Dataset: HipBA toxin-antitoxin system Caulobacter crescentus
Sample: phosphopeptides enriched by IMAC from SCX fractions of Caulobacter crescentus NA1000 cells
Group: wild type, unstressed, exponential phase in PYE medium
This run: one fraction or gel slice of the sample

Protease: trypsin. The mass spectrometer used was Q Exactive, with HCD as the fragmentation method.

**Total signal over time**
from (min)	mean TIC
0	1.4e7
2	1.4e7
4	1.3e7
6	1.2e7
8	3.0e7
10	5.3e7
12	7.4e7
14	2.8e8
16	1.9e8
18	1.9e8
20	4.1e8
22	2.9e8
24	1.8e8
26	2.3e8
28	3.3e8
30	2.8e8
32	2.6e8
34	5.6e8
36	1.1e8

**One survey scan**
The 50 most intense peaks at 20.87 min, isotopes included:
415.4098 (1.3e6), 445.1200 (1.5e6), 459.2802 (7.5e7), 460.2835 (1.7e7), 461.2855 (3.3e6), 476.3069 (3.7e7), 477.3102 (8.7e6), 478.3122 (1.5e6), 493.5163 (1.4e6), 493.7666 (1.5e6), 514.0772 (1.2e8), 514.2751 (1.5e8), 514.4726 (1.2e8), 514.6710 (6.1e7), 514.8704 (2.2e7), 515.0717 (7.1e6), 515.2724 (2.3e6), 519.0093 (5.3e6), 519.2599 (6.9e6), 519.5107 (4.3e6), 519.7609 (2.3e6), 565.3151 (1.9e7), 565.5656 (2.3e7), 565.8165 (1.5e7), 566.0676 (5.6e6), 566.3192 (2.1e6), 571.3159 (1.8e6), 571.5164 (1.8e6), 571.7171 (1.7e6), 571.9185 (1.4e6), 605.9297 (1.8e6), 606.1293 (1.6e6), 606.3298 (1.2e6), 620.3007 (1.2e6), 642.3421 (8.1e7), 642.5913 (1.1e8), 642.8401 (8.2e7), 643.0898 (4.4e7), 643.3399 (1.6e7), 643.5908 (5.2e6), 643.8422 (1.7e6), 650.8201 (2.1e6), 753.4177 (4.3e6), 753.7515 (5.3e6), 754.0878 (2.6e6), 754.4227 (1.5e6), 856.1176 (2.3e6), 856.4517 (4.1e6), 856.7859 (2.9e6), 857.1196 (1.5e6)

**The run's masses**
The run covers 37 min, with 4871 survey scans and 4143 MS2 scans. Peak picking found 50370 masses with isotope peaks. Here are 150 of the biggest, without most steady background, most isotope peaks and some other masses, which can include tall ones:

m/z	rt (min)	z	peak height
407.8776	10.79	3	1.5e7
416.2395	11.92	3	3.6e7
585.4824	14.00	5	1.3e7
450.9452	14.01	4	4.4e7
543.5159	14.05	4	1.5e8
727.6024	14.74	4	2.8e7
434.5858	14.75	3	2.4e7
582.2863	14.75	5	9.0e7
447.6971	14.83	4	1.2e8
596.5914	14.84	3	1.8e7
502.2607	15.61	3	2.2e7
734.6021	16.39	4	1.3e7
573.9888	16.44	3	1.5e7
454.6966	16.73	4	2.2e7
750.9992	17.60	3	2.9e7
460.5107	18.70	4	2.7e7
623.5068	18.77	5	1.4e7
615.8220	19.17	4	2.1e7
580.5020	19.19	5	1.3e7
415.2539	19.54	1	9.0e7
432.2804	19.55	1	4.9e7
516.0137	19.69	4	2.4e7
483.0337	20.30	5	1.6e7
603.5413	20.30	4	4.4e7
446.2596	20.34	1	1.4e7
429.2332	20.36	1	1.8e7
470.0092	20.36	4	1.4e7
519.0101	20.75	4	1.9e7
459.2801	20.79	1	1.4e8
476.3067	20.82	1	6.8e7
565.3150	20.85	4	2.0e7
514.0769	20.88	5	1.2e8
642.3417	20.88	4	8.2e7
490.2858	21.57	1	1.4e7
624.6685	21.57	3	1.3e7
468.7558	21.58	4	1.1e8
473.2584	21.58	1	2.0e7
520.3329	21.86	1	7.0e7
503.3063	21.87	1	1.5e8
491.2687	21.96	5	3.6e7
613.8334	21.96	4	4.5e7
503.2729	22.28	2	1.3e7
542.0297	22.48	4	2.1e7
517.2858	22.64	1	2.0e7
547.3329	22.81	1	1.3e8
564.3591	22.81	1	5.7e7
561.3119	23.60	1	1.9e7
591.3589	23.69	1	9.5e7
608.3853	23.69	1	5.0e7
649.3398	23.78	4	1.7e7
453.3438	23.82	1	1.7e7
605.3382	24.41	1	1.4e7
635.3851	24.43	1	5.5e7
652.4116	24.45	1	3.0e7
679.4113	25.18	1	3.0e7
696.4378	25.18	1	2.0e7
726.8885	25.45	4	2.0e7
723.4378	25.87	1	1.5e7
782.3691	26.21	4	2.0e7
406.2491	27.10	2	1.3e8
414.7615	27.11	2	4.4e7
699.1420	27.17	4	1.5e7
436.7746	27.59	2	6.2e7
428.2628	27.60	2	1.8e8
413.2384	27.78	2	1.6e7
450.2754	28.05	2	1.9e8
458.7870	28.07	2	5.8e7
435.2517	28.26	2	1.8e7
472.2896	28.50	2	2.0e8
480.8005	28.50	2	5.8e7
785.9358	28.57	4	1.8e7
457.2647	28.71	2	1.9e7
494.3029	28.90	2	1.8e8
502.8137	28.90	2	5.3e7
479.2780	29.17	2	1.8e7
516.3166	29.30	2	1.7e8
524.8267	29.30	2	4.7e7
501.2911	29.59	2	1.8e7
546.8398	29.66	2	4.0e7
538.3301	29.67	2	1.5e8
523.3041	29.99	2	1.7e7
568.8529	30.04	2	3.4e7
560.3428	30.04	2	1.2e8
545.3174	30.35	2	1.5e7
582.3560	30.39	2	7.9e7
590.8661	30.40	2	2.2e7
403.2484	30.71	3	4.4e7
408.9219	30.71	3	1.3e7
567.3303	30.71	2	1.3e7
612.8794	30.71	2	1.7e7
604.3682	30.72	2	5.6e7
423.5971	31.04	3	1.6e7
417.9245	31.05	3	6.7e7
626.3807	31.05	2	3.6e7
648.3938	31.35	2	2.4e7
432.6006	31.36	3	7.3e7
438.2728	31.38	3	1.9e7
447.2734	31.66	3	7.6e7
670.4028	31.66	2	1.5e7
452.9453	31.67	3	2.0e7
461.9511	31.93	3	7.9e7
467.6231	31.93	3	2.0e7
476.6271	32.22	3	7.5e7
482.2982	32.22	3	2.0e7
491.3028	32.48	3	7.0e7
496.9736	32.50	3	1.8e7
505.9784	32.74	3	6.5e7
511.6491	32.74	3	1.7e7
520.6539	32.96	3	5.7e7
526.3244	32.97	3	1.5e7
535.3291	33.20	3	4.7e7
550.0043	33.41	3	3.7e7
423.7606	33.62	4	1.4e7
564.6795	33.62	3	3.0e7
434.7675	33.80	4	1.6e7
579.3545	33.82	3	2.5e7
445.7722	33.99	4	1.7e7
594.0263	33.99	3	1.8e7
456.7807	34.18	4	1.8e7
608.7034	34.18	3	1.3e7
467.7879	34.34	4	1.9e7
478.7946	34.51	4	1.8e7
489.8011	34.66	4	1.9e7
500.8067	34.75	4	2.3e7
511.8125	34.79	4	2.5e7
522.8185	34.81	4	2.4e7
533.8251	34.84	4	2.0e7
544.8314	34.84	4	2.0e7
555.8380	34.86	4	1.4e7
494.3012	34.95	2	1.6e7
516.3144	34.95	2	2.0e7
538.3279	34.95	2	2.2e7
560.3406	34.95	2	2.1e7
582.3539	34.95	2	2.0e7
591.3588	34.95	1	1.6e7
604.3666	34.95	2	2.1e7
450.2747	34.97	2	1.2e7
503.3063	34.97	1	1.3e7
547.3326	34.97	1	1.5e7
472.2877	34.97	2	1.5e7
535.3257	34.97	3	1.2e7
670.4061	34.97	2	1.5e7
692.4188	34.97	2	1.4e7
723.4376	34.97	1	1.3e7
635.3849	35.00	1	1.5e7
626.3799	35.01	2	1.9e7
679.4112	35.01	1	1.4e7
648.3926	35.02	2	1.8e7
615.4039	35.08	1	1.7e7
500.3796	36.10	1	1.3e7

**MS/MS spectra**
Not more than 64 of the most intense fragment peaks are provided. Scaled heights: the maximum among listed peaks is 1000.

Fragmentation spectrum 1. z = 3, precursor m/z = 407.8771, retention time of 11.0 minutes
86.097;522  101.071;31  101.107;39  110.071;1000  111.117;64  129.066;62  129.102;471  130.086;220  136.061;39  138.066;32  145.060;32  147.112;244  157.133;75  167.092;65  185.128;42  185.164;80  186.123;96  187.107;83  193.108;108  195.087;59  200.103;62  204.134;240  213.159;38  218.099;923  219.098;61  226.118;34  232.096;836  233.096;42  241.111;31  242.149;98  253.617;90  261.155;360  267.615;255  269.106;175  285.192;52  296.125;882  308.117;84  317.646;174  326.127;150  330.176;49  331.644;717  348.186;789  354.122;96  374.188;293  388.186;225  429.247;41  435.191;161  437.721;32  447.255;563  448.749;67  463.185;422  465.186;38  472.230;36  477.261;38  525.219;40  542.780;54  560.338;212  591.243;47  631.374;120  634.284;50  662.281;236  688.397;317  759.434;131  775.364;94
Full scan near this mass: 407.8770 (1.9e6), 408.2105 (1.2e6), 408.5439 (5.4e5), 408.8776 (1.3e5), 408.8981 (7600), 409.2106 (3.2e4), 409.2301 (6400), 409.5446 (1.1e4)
Peak labels: 86.10 = L/I immonium | 101.07 = internal AG-CO | 101.11 = K immonium | 110.07 = H immonium | 129.07 = internal AG | 129.10 = y1-H2O | 130.09 = y1-NH3 | 145.06 = internal SG | 147.11 = y1 | 157.13 = internal AI-CO | 167.09 = internal GH-CO | 185.13 = internal AI | 185.16 = internal IV-CO | 186.12 = y2-H2O | 187.11 = y2-NH3 | 195.09 = internal GH | 200.10 = internal AGA | 204.13 = y2 | 213.16 = internal IV | 232.10 = b4++ | 241.11 = a2 | 242.15 = internal GAI | 261.16 = y3 | 267.62 = b5++ | 269.11 = b2 | 296.13 = b6++ | 308.12 = b3-H2O | 326.13 = b3 | 330.18 = y4-H2O | 331.64 = b7++ | 348.19 = y4 | 388.19 = b8++ | 429.25 = y5-H2O | 435.19 = a4 | 437.72 = b9++ | 447.26 = y5 | 448.75 = y10++ | 463.19 = b4 | 472.23 = b10-H2O++ | 477.26 = y11++ | 542.78 = y12++ | 560.34 = y6 | 591.24 = b6 | 631.37 = y7 | 634.28 = a7 | 662.28 = b7 | 688.40 = y8 | 759.43 = y9 | 775.36 = b8
Matches:
1. HMGHAGAIVSGGK 0.99
Protein: Succinate--CoA ligase [ADP-forming] subunit alpha (sucD, A0A0H3C3C4)

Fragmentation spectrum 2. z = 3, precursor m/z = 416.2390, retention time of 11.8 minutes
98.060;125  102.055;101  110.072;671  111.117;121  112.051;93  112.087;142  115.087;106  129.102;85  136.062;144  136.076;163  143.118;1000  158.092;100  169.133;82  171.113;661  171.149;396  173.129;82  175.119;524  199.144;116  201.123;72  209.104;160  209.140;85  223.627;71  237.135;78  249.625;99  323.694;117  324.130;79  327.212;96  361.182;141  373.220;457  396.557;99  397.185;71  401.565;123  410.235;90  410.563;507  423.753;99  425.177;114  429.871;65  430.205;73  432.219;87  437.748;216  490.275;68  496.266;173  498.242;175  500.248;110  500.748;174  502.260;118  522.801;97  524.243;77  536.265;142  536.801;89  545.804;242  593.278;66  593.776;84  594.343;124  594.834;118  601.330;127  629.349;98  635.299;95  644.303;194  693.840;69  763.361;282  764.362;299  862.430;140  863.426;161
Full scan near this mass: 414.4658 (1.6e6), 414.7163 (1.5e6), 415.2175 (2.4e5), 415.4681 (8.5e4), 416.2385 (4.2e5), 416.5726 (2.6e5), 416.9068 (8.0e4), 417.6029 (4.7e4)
Peak labels: 102.06 = E immonium | 112.09 = R-NH3 immonium | 136.08 = Y immonium | 158.09 = y1-NH3 | 175.12 = y1 | 323.69 = b5++ | 327.21 = b3 | 373.22 = y3 | 410.24 = parent-H2O+++ | 410.56 = parent-NH3+++ | 437.75 = b7++ | 490.28 = b4 | 496.27 = y8++ | 502.26 = y4 | 536.80 = b9++ | 545.80 = y9++ | 601.33 = y5 | 629.35 = b5-NH3
Matches:
1. RVAYRVEPTR 0.99
Protein: DNA-directed RNA polymerase subunit alpha (rpoA, B8H4F8)

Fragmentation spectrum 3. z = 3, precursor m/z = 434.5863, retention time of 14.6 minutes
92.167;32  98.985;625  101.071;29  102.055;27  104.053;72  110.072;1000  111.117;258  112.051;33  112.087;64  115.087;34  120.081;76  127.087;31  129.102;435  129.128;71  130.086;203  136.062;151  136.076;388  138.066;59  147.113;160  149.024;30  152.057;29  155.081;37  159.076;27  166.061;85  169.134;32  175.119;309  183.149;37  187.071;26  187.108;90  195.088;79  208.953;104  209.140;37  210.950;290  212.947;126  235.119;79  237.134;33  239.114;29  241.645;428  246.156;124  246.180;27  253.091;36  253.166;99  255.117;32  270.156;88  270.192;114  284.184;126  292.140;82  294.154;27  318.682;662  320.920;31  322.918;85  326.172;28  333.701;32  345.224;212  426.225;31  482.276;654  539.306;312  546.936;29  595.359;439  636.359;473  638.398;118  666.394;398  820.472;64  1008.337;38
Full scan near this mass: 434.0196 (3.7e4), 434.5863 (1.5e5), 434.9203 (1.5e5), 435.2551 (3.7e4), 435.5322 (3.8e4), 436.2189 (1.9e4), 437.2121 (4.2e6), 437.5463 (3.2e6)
Peak labels: 110.07 = H immonium | 112.09 = R-NH3 immonium | 127.09 = b2-NH3++ | 155.08 = internal PG | 175.12 = y1 | 195.09 = internal GH | 209.14 = internal HV-CO | 237.13 = internal HV | 241.65 = y4++ | 246.16 = y2 | 253.17 = b2-NH3 | 270.16 = y5++ | 270.19 = b2 | 292.14 = internal PGH | 294.15 = internal GHV | 318.68 = y6++ | 326.17 = internal PDL | 333.70 = b6++ | 345.22 = y3 | 482.28 = b4 | 539.31 = y5 | 595.36 = b5 | 636.36 = y6 | 638.40 = a6 | 666.39 = b6 | 820.47 = b8
Matches:
1. LRPDLAPGHVAR 0.99
Protein: Peptidyl-prolyl cis-trans isomerase (CCNA_01655, A0A0H3C7Y1)

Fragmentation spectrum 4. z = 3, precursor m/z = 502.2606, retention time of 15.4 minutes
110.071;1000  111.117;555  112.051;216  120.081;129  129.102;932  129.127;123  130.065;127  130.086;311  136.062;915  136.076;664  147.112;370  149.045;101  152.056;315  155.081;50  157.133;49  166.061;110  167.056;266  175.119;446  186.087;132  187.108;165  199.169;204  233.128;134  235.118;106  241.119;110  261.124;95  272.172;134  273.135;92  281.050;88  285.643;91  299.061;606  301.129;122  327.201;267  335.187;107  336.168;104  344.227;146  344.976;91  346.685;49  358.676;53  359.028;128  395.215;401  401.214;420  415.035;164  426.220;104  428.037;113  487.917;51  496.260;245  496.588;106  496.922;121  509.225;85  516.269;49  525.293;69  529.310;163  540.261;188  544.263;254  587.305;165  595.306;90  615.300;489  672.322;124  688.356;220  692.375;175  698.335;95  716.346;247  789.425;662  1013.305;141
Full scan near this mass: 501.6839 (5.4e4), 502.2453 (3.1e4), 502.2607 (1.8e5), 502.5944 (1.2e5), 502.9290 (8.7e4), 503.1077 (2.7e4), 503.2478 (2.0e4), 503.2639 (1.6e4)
Peak labels: 136.08 = Y immonium | 175.12 = y1 | 301.13 = internal GGW | 358.68 = b7++ | 395.22 = y6++ | 401.21 = y3 | 496.26 = parent-H2O+++ | 496.59 = parent-NH3+++ | 496.92 = parent-NH3+++ 13C | 516.27 = a5 | 529.31 = y4 | 544.26 = b5 | 587.31 = a6 | 615.30 = b6 | 688.36 = a7 | 692.38 = y5 | 698.34 = b7-H2O | 716.35 = b7 | 789.43 = y6
Matches:
1. RSGGWATPYKPER 0.99
Protein: DNA-directed RNA polymerase subunit beta (rpoB, B8GZW7)

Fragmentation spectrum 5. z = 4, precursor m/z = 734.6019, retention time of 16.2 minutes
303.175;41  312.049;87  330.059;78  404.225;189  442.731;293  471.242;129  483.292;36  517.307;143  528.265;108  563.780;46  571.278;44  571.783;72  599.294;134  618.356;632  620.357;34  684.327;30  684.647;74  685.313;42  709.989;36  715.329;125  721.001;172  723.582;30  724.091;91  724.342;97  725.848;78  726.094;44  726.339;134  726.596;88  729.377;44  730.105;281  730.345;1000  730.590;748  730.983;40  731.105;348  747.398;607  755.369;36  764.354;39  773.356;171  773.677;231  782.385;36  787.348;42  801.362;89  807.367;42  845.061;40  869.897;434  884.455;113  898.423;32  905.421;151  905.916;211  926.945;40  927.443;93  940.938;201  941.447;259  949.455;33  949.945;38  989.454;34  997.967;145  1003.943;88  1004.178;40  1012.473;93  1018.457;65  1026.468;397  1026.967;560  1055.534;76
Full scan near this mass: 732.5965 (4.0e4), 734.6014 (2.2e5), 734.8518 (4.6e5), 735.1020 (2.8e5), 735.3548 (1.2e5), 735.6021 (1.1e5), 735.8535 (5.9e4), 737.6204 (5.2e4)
Peak labels: 303.18 = y3 | 404.23 = y4 | 442.73 = y8++ | 471.24 = y9++ | 517.31 = y5 | 528.27 = y10++ | 563.78 = y11++ | 571.28 = b10++ | 599.29 = y12++ | 618.36 = y6 | 684.33 = b12++ | 684.65 = b20+++ | 729.38 = y7-H2O | 730.11 = parent-H2O++++ | 730.35 = b21+++ | 747.40 = y7 | 755.37 = b14++ | 773.36 = b22+++ | 787.35 = b7 | 869.90 = b16++ | 884.46 = y8 | 905.42 = b17++ | 905.92 = b17++ 13C | 940.94 = b18++ | 941.45 = b18++ 13C | 989.45 = b19-NH3++ | 997.97 = b19++ | 1026.47 = b20++ | 1026.97 = b20++ 13C | 1055.53 = y10
Matches:
1. [Formyl]-SMNNVGRPTRPEAANDAANGHETLTGAR 0.60
2. other 0.40
Protein: Probable glycine dehydrogenase (decarboxylating) subunit 2 (gcvPB, A0A0H3CCC5), if the peptide is right

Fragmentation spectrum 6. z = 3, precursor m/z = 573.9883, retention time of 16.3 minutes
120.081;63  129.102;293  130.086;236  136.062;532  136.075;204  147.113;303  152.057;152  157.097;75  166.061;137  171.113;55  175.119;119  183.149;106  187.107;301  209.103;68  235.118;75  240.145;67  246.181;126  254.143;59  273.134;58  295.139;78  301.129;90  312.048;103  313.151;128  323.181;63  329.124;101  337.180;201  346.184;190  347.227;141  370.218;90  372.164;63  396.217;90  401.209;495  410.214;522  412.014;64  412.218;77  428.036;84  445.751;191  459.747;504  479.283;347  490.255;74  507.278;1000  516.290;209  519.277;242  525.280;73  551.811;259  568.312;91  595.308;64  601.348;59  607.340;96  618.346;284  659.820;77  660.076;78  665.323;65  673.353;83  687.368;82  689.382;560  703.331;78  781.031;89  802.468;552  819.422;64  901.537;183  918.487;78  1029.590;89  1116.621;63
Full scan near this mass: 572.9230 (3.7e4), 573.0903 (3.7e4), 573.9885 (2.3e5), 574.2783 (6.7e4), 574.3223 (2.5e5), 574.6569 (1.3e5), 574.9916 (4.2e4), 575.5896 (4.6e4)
Peak labels: 120.08 = b2-NH3++ | 129.10 = y1-H2O | 130.09 = y1-NH3 | 147.11 = y1 | 157.10 = internal VG | 171.11 = internal AV | 235.12 = internal HP | 246.18 = y2 | 254.14 = b4++ | 295.14 = internal PSQ-H2O | 313.15 = internal PSQ | 337.18 = b6-H2O++ | 346.18 = b6++ | 347.23 = y3 | 370.22 = b3 | 401.21 = b7-H2O++ | 410.21 = b7++ | 412.22 = internal PSQV | 459.75 = b8++ | 479.28 = a4 | 490.26 = b4-NH3 | 507.28 = b4 | 516.29 = b9++ | 519.28 = y5 | 551.81 = b10++ | 568.31 = parent-NH3+++ | 601.35 = b11++ | 607.34 = y12++ | 618.35 = y6 | 673.35 = b6-H2O | 687.37 = b13++ | 689.38 = y7 | 802.47 = y8 | 819.42 = b7 | 901.54 = y9 | 918.49 = b8 | 1029.59 = y10 | 1116.62 = y11
Matches:
1. RVNHPSQVLAVGDTVK 0.99
Protein: 30S ribosomal protein S1 (CCNA_03702, A0A0H3CCW5)

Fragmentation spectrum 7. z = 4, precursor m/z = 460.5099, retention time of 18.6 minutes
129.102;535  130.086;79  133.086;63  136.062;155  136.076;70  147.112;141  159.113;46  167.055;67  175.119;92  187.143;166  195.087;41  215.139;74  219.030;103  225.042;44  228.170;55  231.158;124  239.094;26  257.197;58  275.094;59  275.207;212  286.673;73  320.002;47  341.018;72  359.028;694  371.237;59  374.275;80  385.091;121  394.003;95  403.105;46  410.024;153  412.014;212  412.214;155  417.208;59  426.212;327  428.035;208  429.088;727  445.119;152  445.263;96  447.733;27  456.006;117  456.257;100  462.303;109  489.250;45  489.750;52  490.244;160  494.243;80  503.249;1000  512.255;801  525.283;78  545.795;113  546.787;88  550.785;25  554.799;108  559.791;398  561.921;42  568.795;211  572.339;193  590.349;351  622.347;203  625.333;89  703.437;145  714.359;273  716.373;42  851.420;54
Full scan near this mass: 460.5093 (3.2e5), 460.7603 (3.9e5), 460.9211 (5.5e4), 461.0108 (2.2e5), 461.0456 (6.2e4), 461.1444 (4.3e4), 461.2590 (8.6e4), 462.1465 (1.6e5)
Peak labels: 129.10 = y1-H2O | 130.09 = y1-NH3 | 147.11 = y1 | 187.14 = a2 | 215.14 = b2 | 228.17 = internal VK | 231.16 = y4++ | 257.20 = y2-H2O | 275.21 = y2 | 286.67 = y5-H2O++ | 371.24 = b3 | 374.28 = y3 | 417.21 = b7-H2O++ | 426.21 = b7++ | 456.01 = parent-H2O++++ | 456.26 = parent-NH3++++ | 489.25 = b13+++ | 503.25 = b9-H2O++ | 512.26 = b9++ | 559.79 = b10-H2O++ | 568.80 = b10++ | 572.34 = y5-H2O | 590.35 = y5 | 625.33 = b11++ | 703.44 = y6 | 714.36 = b6 | 851.42 = b7
Matches:
1. TIRPMDHATILESVKK 0.99
Protein: Pyruvate dehydrogenase E1 component subunit beta (CCNA_01800, A0A0H3C950)

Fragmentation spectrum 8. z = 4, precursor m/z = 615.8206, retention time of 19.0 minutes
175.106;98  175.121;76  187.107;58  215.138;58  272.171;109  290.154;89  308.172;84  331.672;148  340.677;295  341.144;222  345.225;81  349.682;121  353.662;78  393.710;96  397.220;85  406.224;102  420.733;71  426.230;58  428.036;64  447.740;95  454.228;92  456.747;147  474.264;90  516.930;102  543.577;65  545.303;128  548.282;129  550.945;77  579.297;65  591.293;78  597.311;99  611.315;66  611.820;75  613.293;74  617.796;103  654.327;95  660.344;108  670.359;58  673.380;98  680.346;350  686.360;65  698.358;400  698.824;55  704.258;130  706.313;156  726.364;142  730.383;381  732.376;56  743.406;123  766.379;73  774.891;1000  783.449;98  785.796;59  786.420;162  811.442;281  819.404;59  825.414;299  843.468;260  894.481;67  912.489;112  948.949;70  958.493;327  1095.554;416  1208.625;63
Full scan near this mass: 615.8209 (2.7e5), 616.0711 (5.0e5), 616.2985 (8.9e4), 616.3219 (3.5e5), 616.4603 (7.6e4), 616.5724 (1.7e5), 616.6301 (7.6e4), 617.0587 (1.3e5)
Peak labels: 175.12 = y1 | 215.14 = internal TL | 290.15 = b5-H2O++ | 340.68 = b6-H2O++ | 341.14 = internal PDQ | 345.23 = y3 | 349.68 = b6++ | 397.22 = b7-H2O++ | 406.22 = b7++ | 447.74 = b8-H2O++ | 454.23 = internal PDQI | 456.75 = b8++ | 474.26 = y4 | 516.93 = y14+++ | 545.30 = y5 | 548.28 = y10++ | 579.30 = b5-H2O | 597.31 = b5 | 611.32 = parent-H2O++++ | 660.34 = y12-NH3++ | 670.36 = a6 | 680.35 = b6-H2O | 698.36 = b6 | 706.31 = internal PDQIHD | 726.36 = y13++ | 730.38 = y7 | 766.38 = y14-NH3++ | 774.89 = y14++ | 783.45 = a7 | 811.44 = b7 | 825.41 = y15++ | 843.47 = y8 | 894.48 = b8-H2O | 912.49 = b8 | 958.49 = y9 | 1095.55 = y10
Matches:
1. RHTTTTLTPDQIHDIGQAEVAR 0.99
Protein: Conserved hypothetical cytosolic protein (CCNA_01109, A0A0H3C8N6)

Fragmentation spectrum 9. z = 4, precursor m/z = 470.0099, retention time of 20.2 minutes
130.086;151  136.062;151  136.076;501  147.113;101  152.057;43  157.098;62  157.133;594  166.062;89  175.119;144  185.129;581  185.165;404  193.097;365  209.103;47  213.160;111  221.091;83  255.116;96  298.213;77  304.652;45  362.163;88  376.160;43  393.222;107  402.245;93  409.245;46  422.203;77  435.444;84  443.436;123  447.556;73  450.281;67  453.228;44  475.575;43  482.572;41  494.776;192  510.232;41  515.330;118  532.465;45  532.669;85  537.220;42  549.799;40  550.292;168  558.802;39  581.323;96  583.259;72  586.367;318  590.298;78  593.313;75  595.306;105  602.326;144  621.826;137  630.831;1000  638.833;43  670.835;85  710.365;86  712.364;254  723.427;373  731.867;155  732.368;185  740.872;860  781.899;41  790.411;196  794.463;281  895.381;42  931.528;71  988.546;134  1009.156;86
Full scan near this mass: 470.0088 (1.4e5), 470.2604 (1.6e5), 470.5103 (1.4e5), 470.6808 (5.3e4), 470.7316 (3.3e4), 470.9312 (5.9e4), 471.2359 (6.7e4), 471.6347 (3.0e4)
Peak labels: 136.08 = Y immonium | 157.10 = internal VG | 157.13 = a2 | 175.12 = y1 | 185.13 = b2 | 185.17 = internal IV-CO | 193.10 = internal GY-CO | 209.10 = internal HA | 213.16 = internal IV | 221.09 = internal GY | 298.21 = b3 | 393.22 = internal AHAL | 402.25 = y3 | 494.78 = y9++ | 515.33 = y4 | 550.29 = y10-NH3++ | 558.80 = y10++ | 586.37 = y5 | 593.31 = y11-H2O++ | 602.33 = y11++ | 621.83 = y12-H2O++ | 630.83 = y12++ | 712.36 = y13++ | 723.43 = y6 | 731.87 = y14-H2O++ | 732.37 = y14-NH3++ | 740.87 = y14++ | 781.90 = y15-NH3++ | 790.41 = y15++ | 794.46 = y7 | 931.53 = y8 | 988.55 = y9
Matches:
1. IAIVGYGSQGHAHALNLR 0.99
Protein: Ketol-acid reductoisomerase (NADP(+)) (ilvC, B8GXW2)

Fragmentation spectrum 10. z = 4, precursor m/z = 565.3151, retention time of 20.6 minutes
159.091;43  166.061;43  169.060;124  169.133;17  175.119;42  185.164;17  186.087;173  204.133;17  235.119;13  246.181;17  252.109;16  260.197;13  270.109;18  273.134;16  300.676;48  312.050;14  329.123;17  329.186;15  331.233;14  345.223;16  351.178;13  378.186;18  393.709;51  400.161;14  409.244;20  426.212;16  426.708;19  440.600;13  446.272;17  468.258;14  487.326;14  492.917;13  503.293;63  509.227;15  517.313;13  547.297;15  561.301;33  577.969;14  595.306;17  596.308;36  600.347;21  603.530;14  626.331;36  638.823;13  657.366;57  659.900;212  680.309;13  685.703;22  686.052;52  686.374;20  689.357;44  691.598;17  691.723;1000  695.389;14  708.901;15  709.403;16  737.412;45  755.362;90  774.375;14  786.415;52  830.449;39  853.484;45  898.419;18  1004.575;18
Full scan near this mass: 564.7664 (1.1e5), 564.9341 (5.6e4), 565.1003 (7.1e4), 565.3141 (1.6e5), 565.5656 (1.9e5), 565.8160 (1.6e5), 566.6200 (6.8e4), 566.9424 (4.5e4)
Peak labels: 169.06 = b2-NH3 | 175.12 = y1 | 186.09 = b2 | 300.68 = y6++ | 329.19 = y7++ | 345.22 = y3 | 446.27 = y4 | 468.26 = internal PVRD | 503.29 = y5 | 600.35 = y6 | 657.37 = y7 | 659.90 = y13++ | 691.72 = y20+++ | 853.48 = y9
Matches:
1. GQPVRDTGEPIRVPVGPGTLGR 0.90
Protein: ATP synthase subunit beta (atpD, Q9A2V9)

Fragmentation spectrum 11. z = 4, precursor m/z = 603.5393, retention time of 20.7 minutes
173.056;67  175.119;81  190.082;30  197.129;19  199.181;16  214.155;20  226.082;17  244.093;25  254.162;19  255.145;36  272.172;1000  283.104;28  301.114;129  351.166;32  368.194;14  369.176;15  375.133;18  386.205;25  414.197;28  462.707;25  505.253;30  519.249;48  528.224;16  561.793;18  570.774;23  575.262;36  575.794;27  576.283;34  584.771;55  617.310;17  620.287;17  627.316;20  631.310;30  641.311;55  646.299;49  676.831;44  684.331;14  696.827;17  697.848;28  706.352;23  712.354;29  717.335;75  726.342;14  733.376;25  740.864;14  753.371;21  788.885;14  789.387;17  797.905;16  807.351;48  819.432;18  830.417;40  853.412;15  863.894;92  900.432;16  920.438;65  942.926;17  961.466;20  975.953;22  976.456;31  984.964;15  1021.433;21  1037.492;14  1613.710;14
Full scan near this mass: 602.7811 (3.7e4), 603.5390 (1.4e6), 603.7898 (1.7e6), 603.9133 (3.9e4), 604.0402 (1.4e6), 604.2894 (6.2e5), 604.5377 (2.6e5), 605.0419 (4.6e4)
Peak labels: 173.06 = b2 | 175.12 = y1 | 244.09 = internal DQ | 254.16 = y2-H2O | 255.15 = y2-NH3 | 272.17 = y2 | 283.10 = b3-H2O | 301.11 = b3 | 375.13 = internal AGMD | 386.21 = a4 | 414.20 = b4 | 575.26 = y5 | 620.29 = b11-NH3++ | 646.30 = y6 | 717.34 = y7 | 830.42 = y8 | 863.89 = y15++ | 942.93 = y17++ | 961.47 = y9
Matches:
1. GDQIITGYRDHGHMLAAGMDPR 0.99
Protein: Pyruvate dehydrogenase E1 component subunit alpha (pdhA, A0A0H3C8U6)

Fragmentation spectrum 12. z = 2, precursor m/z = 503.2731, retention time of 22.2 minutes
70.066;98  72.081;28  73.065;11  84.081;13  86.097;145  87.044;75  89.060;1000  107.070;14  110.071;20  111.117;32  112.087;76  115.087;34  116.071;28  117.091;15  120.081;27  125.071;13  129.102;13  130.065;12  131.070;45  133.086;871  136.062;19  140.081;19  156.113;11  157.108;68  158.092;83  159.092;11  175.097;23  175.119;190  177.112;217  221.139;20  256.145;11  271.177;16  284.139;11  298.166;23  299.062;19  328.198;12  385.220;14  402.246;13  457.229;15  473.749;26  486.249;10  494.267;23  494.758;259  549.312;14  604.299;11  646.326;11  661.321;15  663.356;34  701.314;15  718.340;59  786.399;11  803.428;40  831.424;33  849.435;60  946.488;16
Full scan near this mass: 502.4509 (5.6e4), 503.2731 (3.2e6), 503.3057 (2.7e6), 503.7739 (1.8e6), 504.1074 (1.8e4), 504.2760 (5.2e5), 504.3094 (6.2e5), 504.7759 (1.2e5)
Peak labels: 86.10 = L/I immonium | 112.09 = R-NH3 immonium | 120.08 = F immonium | 157.11 = y1-H2O | 158.09 = y1-NH3 | 159.09 = W immonium | 175.12 = y1 | 271.18 = y2-NH3 | 328.20 = y3-NH3 | 385.22 = y4-NH3 | 402.25 = y4 | 457.23 = b3 | 494.27 = parent-H2O++ | 494.76 = parent-NH3++ | 549.31 = y5 | 604.30 = b4 | 646.33 = y6-NH3 | 661.32 = b5 | 663.36 = y6 | 701.31 = b6-NH3 | 718.34 = b6 | 803.43 = a7 | 831.42 = b7 | 849.44 = y7
Matches:
1. RWNFGGLR 0.99
Protein: Large ribosomal subunit protein uL3 (rplC, Q9A8V3)

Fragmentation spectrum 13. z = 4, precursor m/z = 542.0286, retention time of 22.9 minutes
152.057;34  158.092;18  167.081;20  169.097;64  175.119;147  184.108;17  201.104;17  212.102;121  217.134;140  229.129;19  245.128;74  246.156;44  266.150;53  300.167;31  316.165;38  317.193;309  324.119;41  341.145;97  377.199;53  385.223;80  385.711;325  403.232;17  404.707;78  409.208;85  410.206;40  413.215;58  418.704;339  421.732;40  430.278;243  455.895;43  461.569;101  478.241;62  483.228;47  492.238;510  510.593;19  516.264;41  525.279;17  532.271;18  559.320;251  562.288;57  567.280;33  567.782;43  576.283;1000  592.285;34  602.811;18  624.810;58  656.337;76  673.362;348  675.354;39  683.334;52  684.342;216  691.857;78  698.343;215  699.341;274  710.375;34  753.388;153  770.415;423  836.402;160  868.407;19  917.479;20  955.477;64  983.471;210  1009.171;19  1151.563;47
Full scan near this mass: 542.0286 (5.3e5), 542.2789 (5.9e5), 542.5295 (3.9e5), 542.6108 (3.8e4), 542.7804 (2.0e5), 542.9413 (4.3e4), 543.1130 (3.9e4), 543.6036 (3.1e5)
Peak labels: 158.09 = y1-NH3 | 169.10 = internal PA | 175.12 = y1 | 184.11 = internal PN-CO | 212.10 = internal PN | 217.13 = internal FP-CO | 229.13 = y2-NH3 | 245.13 = internal FP | 246.16 = y2 | 266.15 = internal PAP | 300.17 = y3-NH3 | 316.17 = internal FPA | 317.19 = y3 | 341.15 = internal PNE | 377.20 = y7-NH3++ | 385.71 = y7++ | 413.22 = internal FPAP | 418.70 = b8++ | 430.28 = y4 | 483.23 = b9-H2O++ | 492.24 = b9++ | 559.32 = y5 | 576.28 = b11++ | 624.81 = b12++ | 656.34 = y6-NH3 | 673.36 = y6 | 698.34 = b13++ | 699.34 = b7 | 753.39 = y7-NH3 | 770.42 = y7 | 836.40 = b8 | 868.41 = b16++ | 917.48 = y8 | 955.48 = a9 | 983.47 = b9 | 1151.56 = b11
Matches:
1. RPATSADHFPAPFPNEIAAR 0.99
Protein: Cytochrome c1 (CCNA_00507, A0A0H3C704)

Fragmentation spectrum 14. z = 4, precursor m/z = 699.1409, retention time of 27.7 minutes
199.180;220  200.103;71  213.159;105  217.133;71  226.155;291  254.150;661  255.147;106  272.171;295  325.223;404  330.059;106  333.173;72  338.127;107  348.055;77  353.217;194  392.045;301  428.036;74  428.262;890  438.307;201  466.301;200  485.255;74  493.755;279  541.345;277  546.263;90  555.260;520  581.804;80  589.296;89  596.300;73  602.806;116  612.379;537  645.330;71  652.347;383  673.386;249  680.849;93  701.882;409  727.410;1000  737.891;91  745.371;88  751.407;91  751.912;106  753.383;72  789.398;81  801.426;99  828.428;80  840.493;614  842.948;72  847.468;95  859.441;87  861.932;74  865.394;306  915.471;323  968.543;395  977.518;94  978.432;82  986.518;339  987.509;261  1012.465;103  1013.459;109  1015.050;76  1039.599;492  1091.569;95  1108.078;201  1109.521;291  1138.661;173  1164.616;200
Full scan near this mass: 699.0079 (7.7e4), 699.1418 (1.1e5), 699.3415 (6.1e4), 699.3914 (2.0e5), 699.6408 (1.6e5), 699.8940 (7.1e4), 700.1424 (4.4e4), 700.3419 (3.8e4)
Peak labels: 200.10 = internal AQ | 213.16 = internal VL | 226.16 = a3 | 254.15 = b3 | 255.15 = y2-NH3 | 272.17 = y2 | 325.22 = a4 | 353.22 = b4 | 428.26 = y4 | 438.31 = a5 | 466.30 = b5 | 541.35 = y5 | 612.38 = y6 | 727.41 = y7 | 840.49 = y8 | 847.47 = y24+++ | 968.54 = y9 | 977.52 = b19++ | 1039.60 = y10 | 1091.57 = b21++ | 1108.08 = y21++ | 1138.66 = y11 | 1164.62 = y22++
Matches:
1. GPVVLISNSPRPSHDVVAQLDALGVPR 0.99
Protein: HAD superfamily sugar phosphatase (CCNA_00742, A0A0H3C7P2)

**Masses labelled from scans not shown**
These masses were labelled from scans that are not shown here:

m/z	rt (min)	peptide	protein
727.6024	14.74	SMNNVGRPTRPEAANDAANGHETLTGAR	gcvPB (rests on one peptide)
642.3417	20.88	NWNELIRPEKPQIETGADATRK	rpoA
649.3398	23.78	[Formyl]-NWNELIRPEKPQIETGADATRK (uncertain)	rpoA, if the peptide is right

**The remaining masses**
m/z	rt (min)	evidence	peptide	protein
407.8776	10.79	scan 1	HMGHAGAIVSGGK	sucD
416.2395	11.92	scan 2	RVAYRVEPTR	rpoA
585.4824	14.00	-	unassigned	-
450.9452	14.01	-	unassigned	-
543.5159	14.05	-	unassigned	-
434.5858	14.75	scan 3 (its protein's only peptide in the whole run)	LRPDLAPGHVAR	Peptidyl-prolyl cis-trans isomerase (A0A0H3C7Y1) (rests on one peptide)
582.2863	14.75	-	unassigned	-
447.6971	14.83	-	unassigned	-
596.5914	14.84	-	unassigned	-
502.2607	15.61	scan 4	RSGGWATPYKPER	rpoB
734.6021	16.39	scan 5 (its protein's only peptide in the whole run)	[Formyl]-SMNNVGRPTRPEAANDAANGHETLTGAR (uncertain)	gcvPB, if the peptide is right (rests on one peptide)
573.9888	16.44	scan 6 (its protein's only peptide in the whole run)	RVNHPSQVLAVGDTVK	30S ribosomal protein S1 (A0A0H3CCW5) (rests on one peptide)
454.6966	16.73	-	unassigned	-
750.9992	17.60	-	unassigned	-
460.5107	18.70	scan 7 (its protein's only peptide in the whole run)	TIRPMDHATILESVKK	Pyruvate dehydrogenase E1 component subunit beta (A0A0H3C950) (rests on one peptide)
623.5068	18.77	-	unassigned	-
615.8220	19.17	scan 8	RHTTTTLTPDQIHDIGQAEVAR	Conserved hypothetical cytosolic protein (A0A0H3C8N6)
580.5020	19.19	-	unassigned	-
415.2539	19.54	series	likely a PEG-type polymer or detergent, one of a series with steps of C2H4O	-
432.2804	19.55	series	likely a PEG-type polymer or detergent, one of a series with steps of C2H4O	-
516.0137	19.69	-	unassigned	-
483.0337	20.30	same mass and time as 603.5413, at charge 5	GDQIITGYRDHGHMLAAGMDPR	pdhA
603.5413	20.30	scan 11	GDQIITGYRDHGHMLAAGMDPR	pdhA
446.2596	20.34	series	likely a PEG-type polymer or detergent, one of a series with steps of C2H4O	-
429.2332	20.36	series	likely a PEG-type polymer or detergent, one of a series with steps of C2H4O	-
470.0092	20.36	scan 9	IAIVGYGSQGHAHALNLR	ilvC
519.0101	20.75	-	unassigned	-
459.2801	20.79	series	likely a PEG-type polymer or detergent, one of a series with steps of C2H4O	-
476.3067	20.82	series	likely a PEG-type polymer or detergent, one of a series with steps of C2H4O	-
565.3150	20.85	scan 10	GQPVRDTGEPIRVPVGPGTLGR	atpD
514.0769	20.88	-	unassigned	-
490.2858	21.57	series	likely a PEG-type polymer or detergent, one of a series with steps of C2H4O	-
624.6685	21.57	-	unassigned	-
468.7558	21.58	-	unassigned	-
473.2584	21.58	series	likely a PEG-type polymer or detergent, one of a series with steps of C2H4O	-
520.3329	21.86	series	likely a PEG-type polymer or detergent, one of a series with steps of C2H4O	-
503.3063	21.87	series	likely a PEG-type polymer or detergent, one of a series with steps of C2H4O	-
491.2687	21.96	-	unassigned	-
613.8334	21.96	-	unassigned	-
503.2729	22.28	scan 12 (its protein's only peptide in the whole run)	RWNFGGLR	rplC (rests on one peptide)
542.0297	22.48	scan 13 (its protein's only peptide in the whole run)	RPATSADHFPAPFPNEIAAR	Cytochrome c1 (A0A0H3C704) (rests on one peptide)
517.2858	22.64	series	likely a PEG-type polymer or detergent, one of a series with steps of C2H4O	-
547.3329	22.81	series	likely a PEG-type polymer or detergent, one of a series with steps of C2H4O	-
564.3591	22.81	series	likely a PEG-type polymer or detergent, one of a series with steps of C2H4O	-
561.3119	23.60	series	likely a PEG-type polymer or detergent, one of a series with steps of C2H4O	-
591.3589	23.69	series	likely a PEG-type polymer or detergent, one of a series with steps of C2H4O	-
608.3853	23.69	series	likely a PEG-type polymer or detergent, one of a series with steps of C2H4O	-
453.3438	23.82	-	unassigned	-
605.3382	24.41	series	likely a PEG-type polymer or detergent, one of a series with steps of C2H4O	-
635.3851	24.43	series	likely a PEG-type polymer or detergent, one of a series with steps of C2H4O	-
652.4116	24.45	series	likely a PEG-type polymer or detergent, one of a series with steps of C2H4O	-
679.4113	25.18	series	likely a PEG-type polymer or detergent, one of a series with steps of C2H4O	-
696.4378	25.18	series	likely a PEG-type polymer or detergent, one of a series with steps of C2H4O	-
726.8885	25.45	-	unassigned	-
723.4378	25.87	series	likely a PEG-type polymer or detergent, one of a series with steps of C2H4O	-
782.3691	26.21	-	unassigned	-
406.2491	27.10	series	likely a PEG-type polymer or detergent, one of a series with steps of C2H4O	-
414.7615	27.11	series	likely a PEG-type polymer or detergent, one of a series with steps of C2H4O	-
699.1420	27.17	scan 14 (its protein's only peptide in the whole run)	GPVVLISNSPRPSHDVVAQLDALGVPR	HAD superfamily sugar phosphatase (A0A0H3C7P2) (rests on one peptide)
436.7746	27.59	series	likely a PEG-type polymer or detergent, one of a series with steps of C2H4O	-
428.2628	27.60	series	likely a PEG-type polymer or detergent, one of a series with steps of C2H4O	-
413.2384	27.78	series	likely a PEG-type polymer or detergent, one of a series with steps of C2H4O	-
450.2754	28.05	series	likely a PEG-type polymer or detergent, one of a series with steps of C2H4O	-
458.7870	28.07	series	likely a PEG-type polymer or detergent, one of a series with steps of C2H4O	-
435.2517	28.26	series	likely a PEG-type polymer or detergent, one of a series with steps of C2H4O	-
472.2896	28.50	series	likely a PEG-type polymer or detergent, one of a series with steps of C2H4O	-
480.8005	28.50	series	likely a PEG-type polymer or detergent, one of a series with steps of C2H4O	-
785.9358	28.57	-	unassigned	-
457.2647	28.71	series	likely a PEG-type polymer or detergent, one of a series with steps of C2H4O	-
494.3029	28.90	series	likely a PEG-type polymer or detergent, one of a series with steps of C2H4O	-
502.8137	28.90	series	likely a PEG-type polymer or detergent, one of a series with steps of C2H4O	-
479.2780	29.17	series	likely a PEG-type polymer or detergent, one of a series with steps of C2H4O	-
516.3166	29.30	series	likely a PEG-type polymer or detergent, one of a series with steps of C2H4O	-
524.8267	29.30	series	likely a PEG-type polymer or detergent, one of a series with steps of C2H4O	-
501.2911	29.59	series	likely a PEG-type polymer or detergent, one of a series with steps of C2H4O	-
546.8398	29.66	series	likely a PEG-type polymer or detergent, one of a series with steps of C2H4O	-
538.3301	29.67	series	likely a PEG-type polymer or detergent, one of a series with steps of C2H4O	-
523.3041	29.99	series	likely a PEG-type polymer or detergent, one of a series with steps of C2H4O	-
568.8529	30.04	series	likely a PEG-type polymer or detergent, one of a series with steps of C2H4O	-
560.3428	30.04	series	likely a PEG-type polymer or detergent, one of a series with steps of C2H4O	-
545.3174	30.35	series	likely a PEG-type polymer or detergent, one of a series with steps of C2H4O	-
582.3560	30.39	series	likely a PEG-type polymer or detergent, one of a series with steps of C2H4O	-
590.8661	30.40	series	likely a PEG-type polymer or detergent, one of a series with steps of C2H4O	-
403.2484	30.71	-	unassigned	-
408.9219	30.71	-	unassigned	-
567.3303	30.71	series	likely a PEG-type polymer or detergent, one of a series with steps of C2H4O	-
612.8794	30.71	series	likely a PEG-type polymer or detergent, one of a series with steps of C2H4O	-
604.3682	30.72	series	likely a PEG-type polymer or detergent, one of a series with steps of C2H4O	-
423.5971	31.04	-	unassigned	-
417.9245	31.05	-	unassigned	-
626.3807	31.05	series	likely a PEG-type polymer or detergent, one of a series with steps of C2H4O	-
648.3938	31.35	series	likely a PEG-type polymer or detergent, one of a series with steps of C2H4O	-
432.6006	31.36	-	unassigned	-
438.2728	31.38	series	likely a PEG-type polymer or detergent, one of a series with steps of C2H4O	-
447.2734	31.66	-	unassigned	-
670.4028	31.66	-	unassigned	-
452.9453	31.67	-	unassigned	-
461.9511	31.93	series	likely a PEG-type polymer or detergent, one of a series with steps of C2H4O	-
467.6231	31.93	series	likely a PEG-type polymer or detergent, one of a series with steps of C2H4O	-
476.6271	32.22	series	likely a PEG-type polymer or detergent, one of a series with steps of C2H4O	-
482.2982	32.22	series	likely a PEG-type polymer or detergent, one of a series with steps of C2H4O	-
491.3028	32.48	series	likely a PEG-type polymer or detergent, one of a series with steps of C2H4O	-
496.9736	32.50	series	likely a PEG-type polymer or detergent, one of a series with steps of C2H4O	-
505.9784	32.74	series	likely a PEG-type polymer or detergent, one of a series with steps of C2H4O	-
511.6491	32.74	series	likely a PEG-type polymer or detergent, one of a series with steps of C2H4O	-
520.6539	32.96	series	likely a PEG-type polymer or detergent, one of a series with steps of C2H4O	-
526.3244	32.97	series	likely a PEG-type polymer or detergent, one of a series with steps of C2H4O	-
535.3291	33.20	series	likely a PEG-type polymer or detergent, one of a series with steps of C2H4O	-
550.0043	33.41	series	likely a PEG-type polymer or detergent, one of a series with steps of C2H4O	-
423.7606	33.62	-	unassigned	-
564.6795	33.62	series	likely a PEG-type polymer or detergent, one of a series with steps of C2H4O	-
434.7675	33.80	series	likely a PEG-type polymer or detergent, one of a series with steps of C2H4O	-
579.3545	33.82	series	likely a PEG-type polymer or detergent, one of a series with steps of C2H4O	-
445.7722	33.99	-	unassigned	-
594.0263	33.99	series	likely a PEG-type polymer or detergent, one of a series with steps of C2H4O	-
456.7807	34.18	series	likely a PEG-type polymer or detergent, one of a series with steps of C2H4O	-
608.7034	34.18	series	likely a PEG-type polymer or detergent, one of a series with steps of C2H4O	-
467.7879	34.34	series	likely a PEG-type polymer or detergent, one of a series with steps of C2H4O	-
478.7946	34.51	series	likely a PEG-type polymer or detergent, one of a series with steps of C2H4O	-
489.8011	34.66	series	likely a PEG-type polymer or detergent, one of a series with steps of C2H4O	-
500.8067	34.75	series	likely a PEG-type polymer or detergent, one of a series with steps of C2H4O	-
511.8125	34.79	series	likely a PEG-type polymer or detergent, one of a series with steps of C2H4O	-
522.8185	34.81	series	likely a PEG-type polymer or detergent, one of a series with steps of C2H4O	-
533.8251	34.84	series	likely a PEG-type polymer or detergent, one of a series with steps of C2H4O	-
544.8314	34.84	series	likely a PEG-type polymer or detergent, one of a series with steps of C2H4O	-
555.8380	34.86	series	likely a PEG-type polymer or detergent, one of a series with steps of C2H4O	-
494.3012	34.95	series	likely a PEG-type polymer or detergent, one of a series with steps of C2H4O	-
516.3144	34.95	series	likely a PEG-type polymer or detergent, one of a series with steps of C2H4O	-
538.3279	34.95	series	likely a PEG-type polymer or detergent, one of a series with steps of C2H4O	-
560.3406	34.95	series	likely a PEG-type polymer or detergent, one of a series with steps of C2H4O	-
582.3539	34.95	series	likely a PEG-type polymer or detergent, one of a series with steps of C2H4O	-
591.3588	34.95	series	likely a PEG-type polymer or detergent, one of a series with steps of C2H4O	-
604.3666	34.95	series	likely a PEG-type polymer or detergent, one of a series with steps of C2H4O	-
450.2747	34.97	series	likely a PEG-type polymer or detergent, one of a series with steps of C2H4O	-
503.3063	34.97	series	likely a PEG-type polymer or detergent, one of a series with steps of C2H4O	-
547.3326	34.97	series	likely a PEG-type polymer or detergent, one of a series with steps of C2H4O	-
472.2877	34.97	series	likely a PEG-type polymer or detergent, one of a series with steps of C2H4O	-
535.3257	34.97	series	likely a PEG-type polymer or detergent, one of a series with steps of C2H4O	-
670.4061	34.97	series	likely a PEG-type polymer or detergent, one of a series with steps of C2H4O	-
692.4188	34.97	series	likely a PEG-type polymer or detergent, one of a series with steps of C2H4O	-
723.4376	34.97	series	likely a PEG-type polymer or detergent, one of a series with steps of C2H4O	-
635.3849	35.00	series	likely a PEG-type polymer or detergent, one of a series with steps of C2H4O	-
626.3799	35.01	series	likely a PEG-type polymer or detergent, one of a series with steps of C2H4O	-
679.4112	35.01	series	likely a PEG-type polymer or detergent, one of a series with steps of C2H4O	-
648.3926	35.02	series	likely a PEG-type polymer or detergent, one of a series with steps of C2H4O	-
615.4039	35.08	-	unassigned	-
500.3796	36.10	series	likely a PEG-type polymer or detergent, one of a series with steps of C2H4O	-

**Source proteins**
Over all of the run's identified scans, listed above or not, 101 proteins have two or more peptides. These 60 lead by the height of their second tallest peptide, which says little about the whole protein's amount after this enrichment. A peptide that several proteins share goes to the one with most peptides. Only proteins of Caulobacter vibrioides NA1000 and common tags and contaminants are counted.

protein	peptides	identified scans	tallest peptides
DNA-directed RNA polymerase subunit alpha (rpoA, B8H4F8)	3	12	8.2e7 3.6e7 1.1e5
Superoxide dismutase (CCNA_01855, A0A0H3C8Y7)	3	15	8.1e6 7.7e6 1.8e6
Ketol-acid reductoisomerase (NADP(+)) (ilvC, B8GXW2)	2	6	1.4e7 6.7e6
Small ribosomal subunit protein bS6 (rpsF, B8GVN6)	2	5	6.9e6 6.0e6
Alanine dehydrogenase (CCNA_03689, A0A0H3CC84)	3	19	3.3e6 2.5e6 9.9e4
Glutamine synthetase (glnA, A0A0H3C9D7)	2	11	9.5e6 2.4e6
Small ribosomal subunit protein uS2 (rpsB, B8GWS3)	2	4	4.2e6 2.0e6
Glutathione synthetase (gshB, Q9ABS9)	2	5	2.4e6 1.9e6
D-alanine--D-alanine ligase (ddl, Q9A5A9)	3	7	2.4e6 1.7e6 1.1e6
Translation initiation factor IF-2 (infB, Q9AC25)	2	5	2.4e6 1.6e6
Probable glycine dehydrogenase (decarboxylating) subunit 2 (gcvPB, Q9A354)	5	15	8.4e6 1.5e6 1.5e6
Ribonuclease E (rne, A0A0H3CAR6)	2	6	2.0e6 1.5e6
Carboxypeptidase G2 (CCNA_01677, A0A0H3C8N3)	2	4	1.0e7 1.5e6
Probable glycine dehydrogenase (decarboxylating) subunit 1 (gcvPA, B8H4V4)	2	3	8.4e6 1.5e6
DNA topoisomerase 1 (topA, A0A0H3CA12)	3	7	9.9e6 1.2e6 2.5e5
Pseudouridine synthase (CCNA_00230, A0A0H3C6A3)	2	3	3.7e6 1.2e6
Succinate dehydrogenase flavoprotein subunit (CCNA_03642, A0A0H3CCQ9)	2	10	1.1e7 1.1e6
Alpha/beta hydrolase family protein (CCNA_01943, A0A0H3C8L2)	2	8	7.8e6 1.1e6
Peptidase, M14 family (CCNA_00313, A0A0H3C5L8)	3	6	2.5e6 1.1e6 1.7e5
FeS assembly protein SufD (sufD, A0A0H3C7S9)	2	2	1.1e6 1.1e6
M28-family zinc peptidase (CCNA_02662, A0A0H3CB63)	2	3	1.1e6 1.0e6
NAD-specific glutamate dehydrogenase GdhZ (gdhZ, A0A0H3C571)	4	6	2.3e6 7.5e5 6.2e5
Methylenetetrahydrofolate reductase (CCNA_02224, A0A0H3C9A8)	2	3	1.6e6 6.6e5
Elongation factor Tu (tufA, Q99QM0)	6	9	8.2e5 6.4e5 1.3e5
AMP nucleosidase (amn, A0A0H3C461)	4	7	1.7e6 6.4e5 4.2e5
Methionine adenosyltransferase (metK, A0A0H3C5U2)	2	4	4.6e6 6.2e5
Threonylcarbamoyl-AMP synthase (CCNA_03501, A0A0H3CDG1)	2	3	7.0e5 5.9e5
Xaa-pro aminopeptidase (CCNA_01593, A0A0H3C8H0)	3	5	1.0e7 5.8e5 9.4e4
Metallo-beta-lactamase protein (CCNA_00854, A0A0H3C7Z2)	3	4	1.1e6 5.8e5 5.4e5
Multifunctional fusion protein (cysC, A0A0H3C9Q7)	2	3	1.3e6 5.5e5
Dihydroorotase (CCNA_00392, A0A0H3C5S1)	3	15	5.5e6 5.4e5 9.0e4
Glutamate--tRNA ligase (gltX, Q9A721)	2	5	1.3e6 5.3e5
Methyltransferase (CCNA_02340, A0A0H3CA74)	2	4	8.4e5 5.2e5
MA superfamily peptidase (CCNA_01122, A0A0H3C6I6)	2	5	4.9e6 5.0e5
JmjC domain-containing protein (CCNA_02359, A0A0H3CBW1)	2	4	1.1e6 4.9e5
DNA-directed RNA polymerase subunit beta (rpoB, B8GZW7)	2	6	2.2e7 4.7e5
Membrane-bound aldehyde dehydrogenase, large subunit (CCNA_02352, A0A0H3CA84)	2	5	5.9e6 4.1e5
Aminopeptidase N (pepN, P37893)	2	2	4.8e5 4.0e5
NADH-quinone oxidoreductase (nuoG, A0A0H3C8S6)	2	4	5.1e5 3.8e5
NADH-quinone oxidoreductase subunit D (nuoD, Q9A6X4)	2	2	4.8e5 3.8e5
ATP synthase subunit beta (atpD, Q9A2V9)	2	5	2.0e7 3.7e5
DNA-directed RNA polymerase subunit beta' (rpoC, Q9AAU1)	3	4	1.4e6 3.7e5 0
5-methyltetrahydropteroyltriglutamate--homocysteine methyltransferase (metE, Q9AAW1)	2	2	9.3e5 3.7e5
histidine kinase (CCNA_03675, A0A0H3CCT3)	2	2	1.0e6 3.6e5
ATP synthase subunit alpha (atpA, B8H5I2)	2	2	4.1e5 3.5e5
Ribosomal silencing factor RsfS (rsfS, A0A0H3CCI2)	2	6	2.9e6 3.4e5
ATP synthase gamma chain (atpG, B8H5I1)	2	2	3.2e5 3.1e5
Elongation factor Ts (tsf, B8GWS2)	2	2	1.6e6 3.1e5
Arginine N-succinyltransferase, beta chain (CCNA_00617, A0A0H3C7E0)	2	6	6.2e6 2.9e5
Conserved hypothetical cytosolic protein (CCNA_01139, A0A0H3C6K4)	2	2	6.6e5 2.8e5
Pyruvate dehydrogenase E1 component subunit alpha (pdhA, A0A0H3C8U6)	3	14	4.4e7 2.6e5 2.2e5
GDP-mannose 4,6-dehydratase (gmd, A0A0H3C5Y5)	2	3	1.3e6 2.6e5
Oligoendopeptidase F (CCNA_03422, A0A0H3CEW3)	2	4	2.7e5 2.5e5
Albumin (ALB, P02769, Bos taurus), a common contaminant	3	3	4.5e5 2.5e5 2.3e5
2-isopropylmalate synthase (leuA, B8H607)	2	4	3.8e5 2.4e5
Uncharacterized protein (CCNA_00111, A0A0H3C3T1)	2	3	2.7e6 2.4e5
Chromosomal replication initiator protein DnaA (dnaA, B8GWW5)	3	5	4.2e6 2.1e5 1.6e5
Porphobilinogen deaminase (hemC, B8GXG1)	2	3	6.2e5 2.0e5
Large ribosomal subunit protein bL25 (rplY, B8GZU9)	2	5	2.7e6 1.8e5
Transcription termination/antitermination protein NusA (nusA, A0A0H3C3M7)	2	4	5.9e5 1.8e5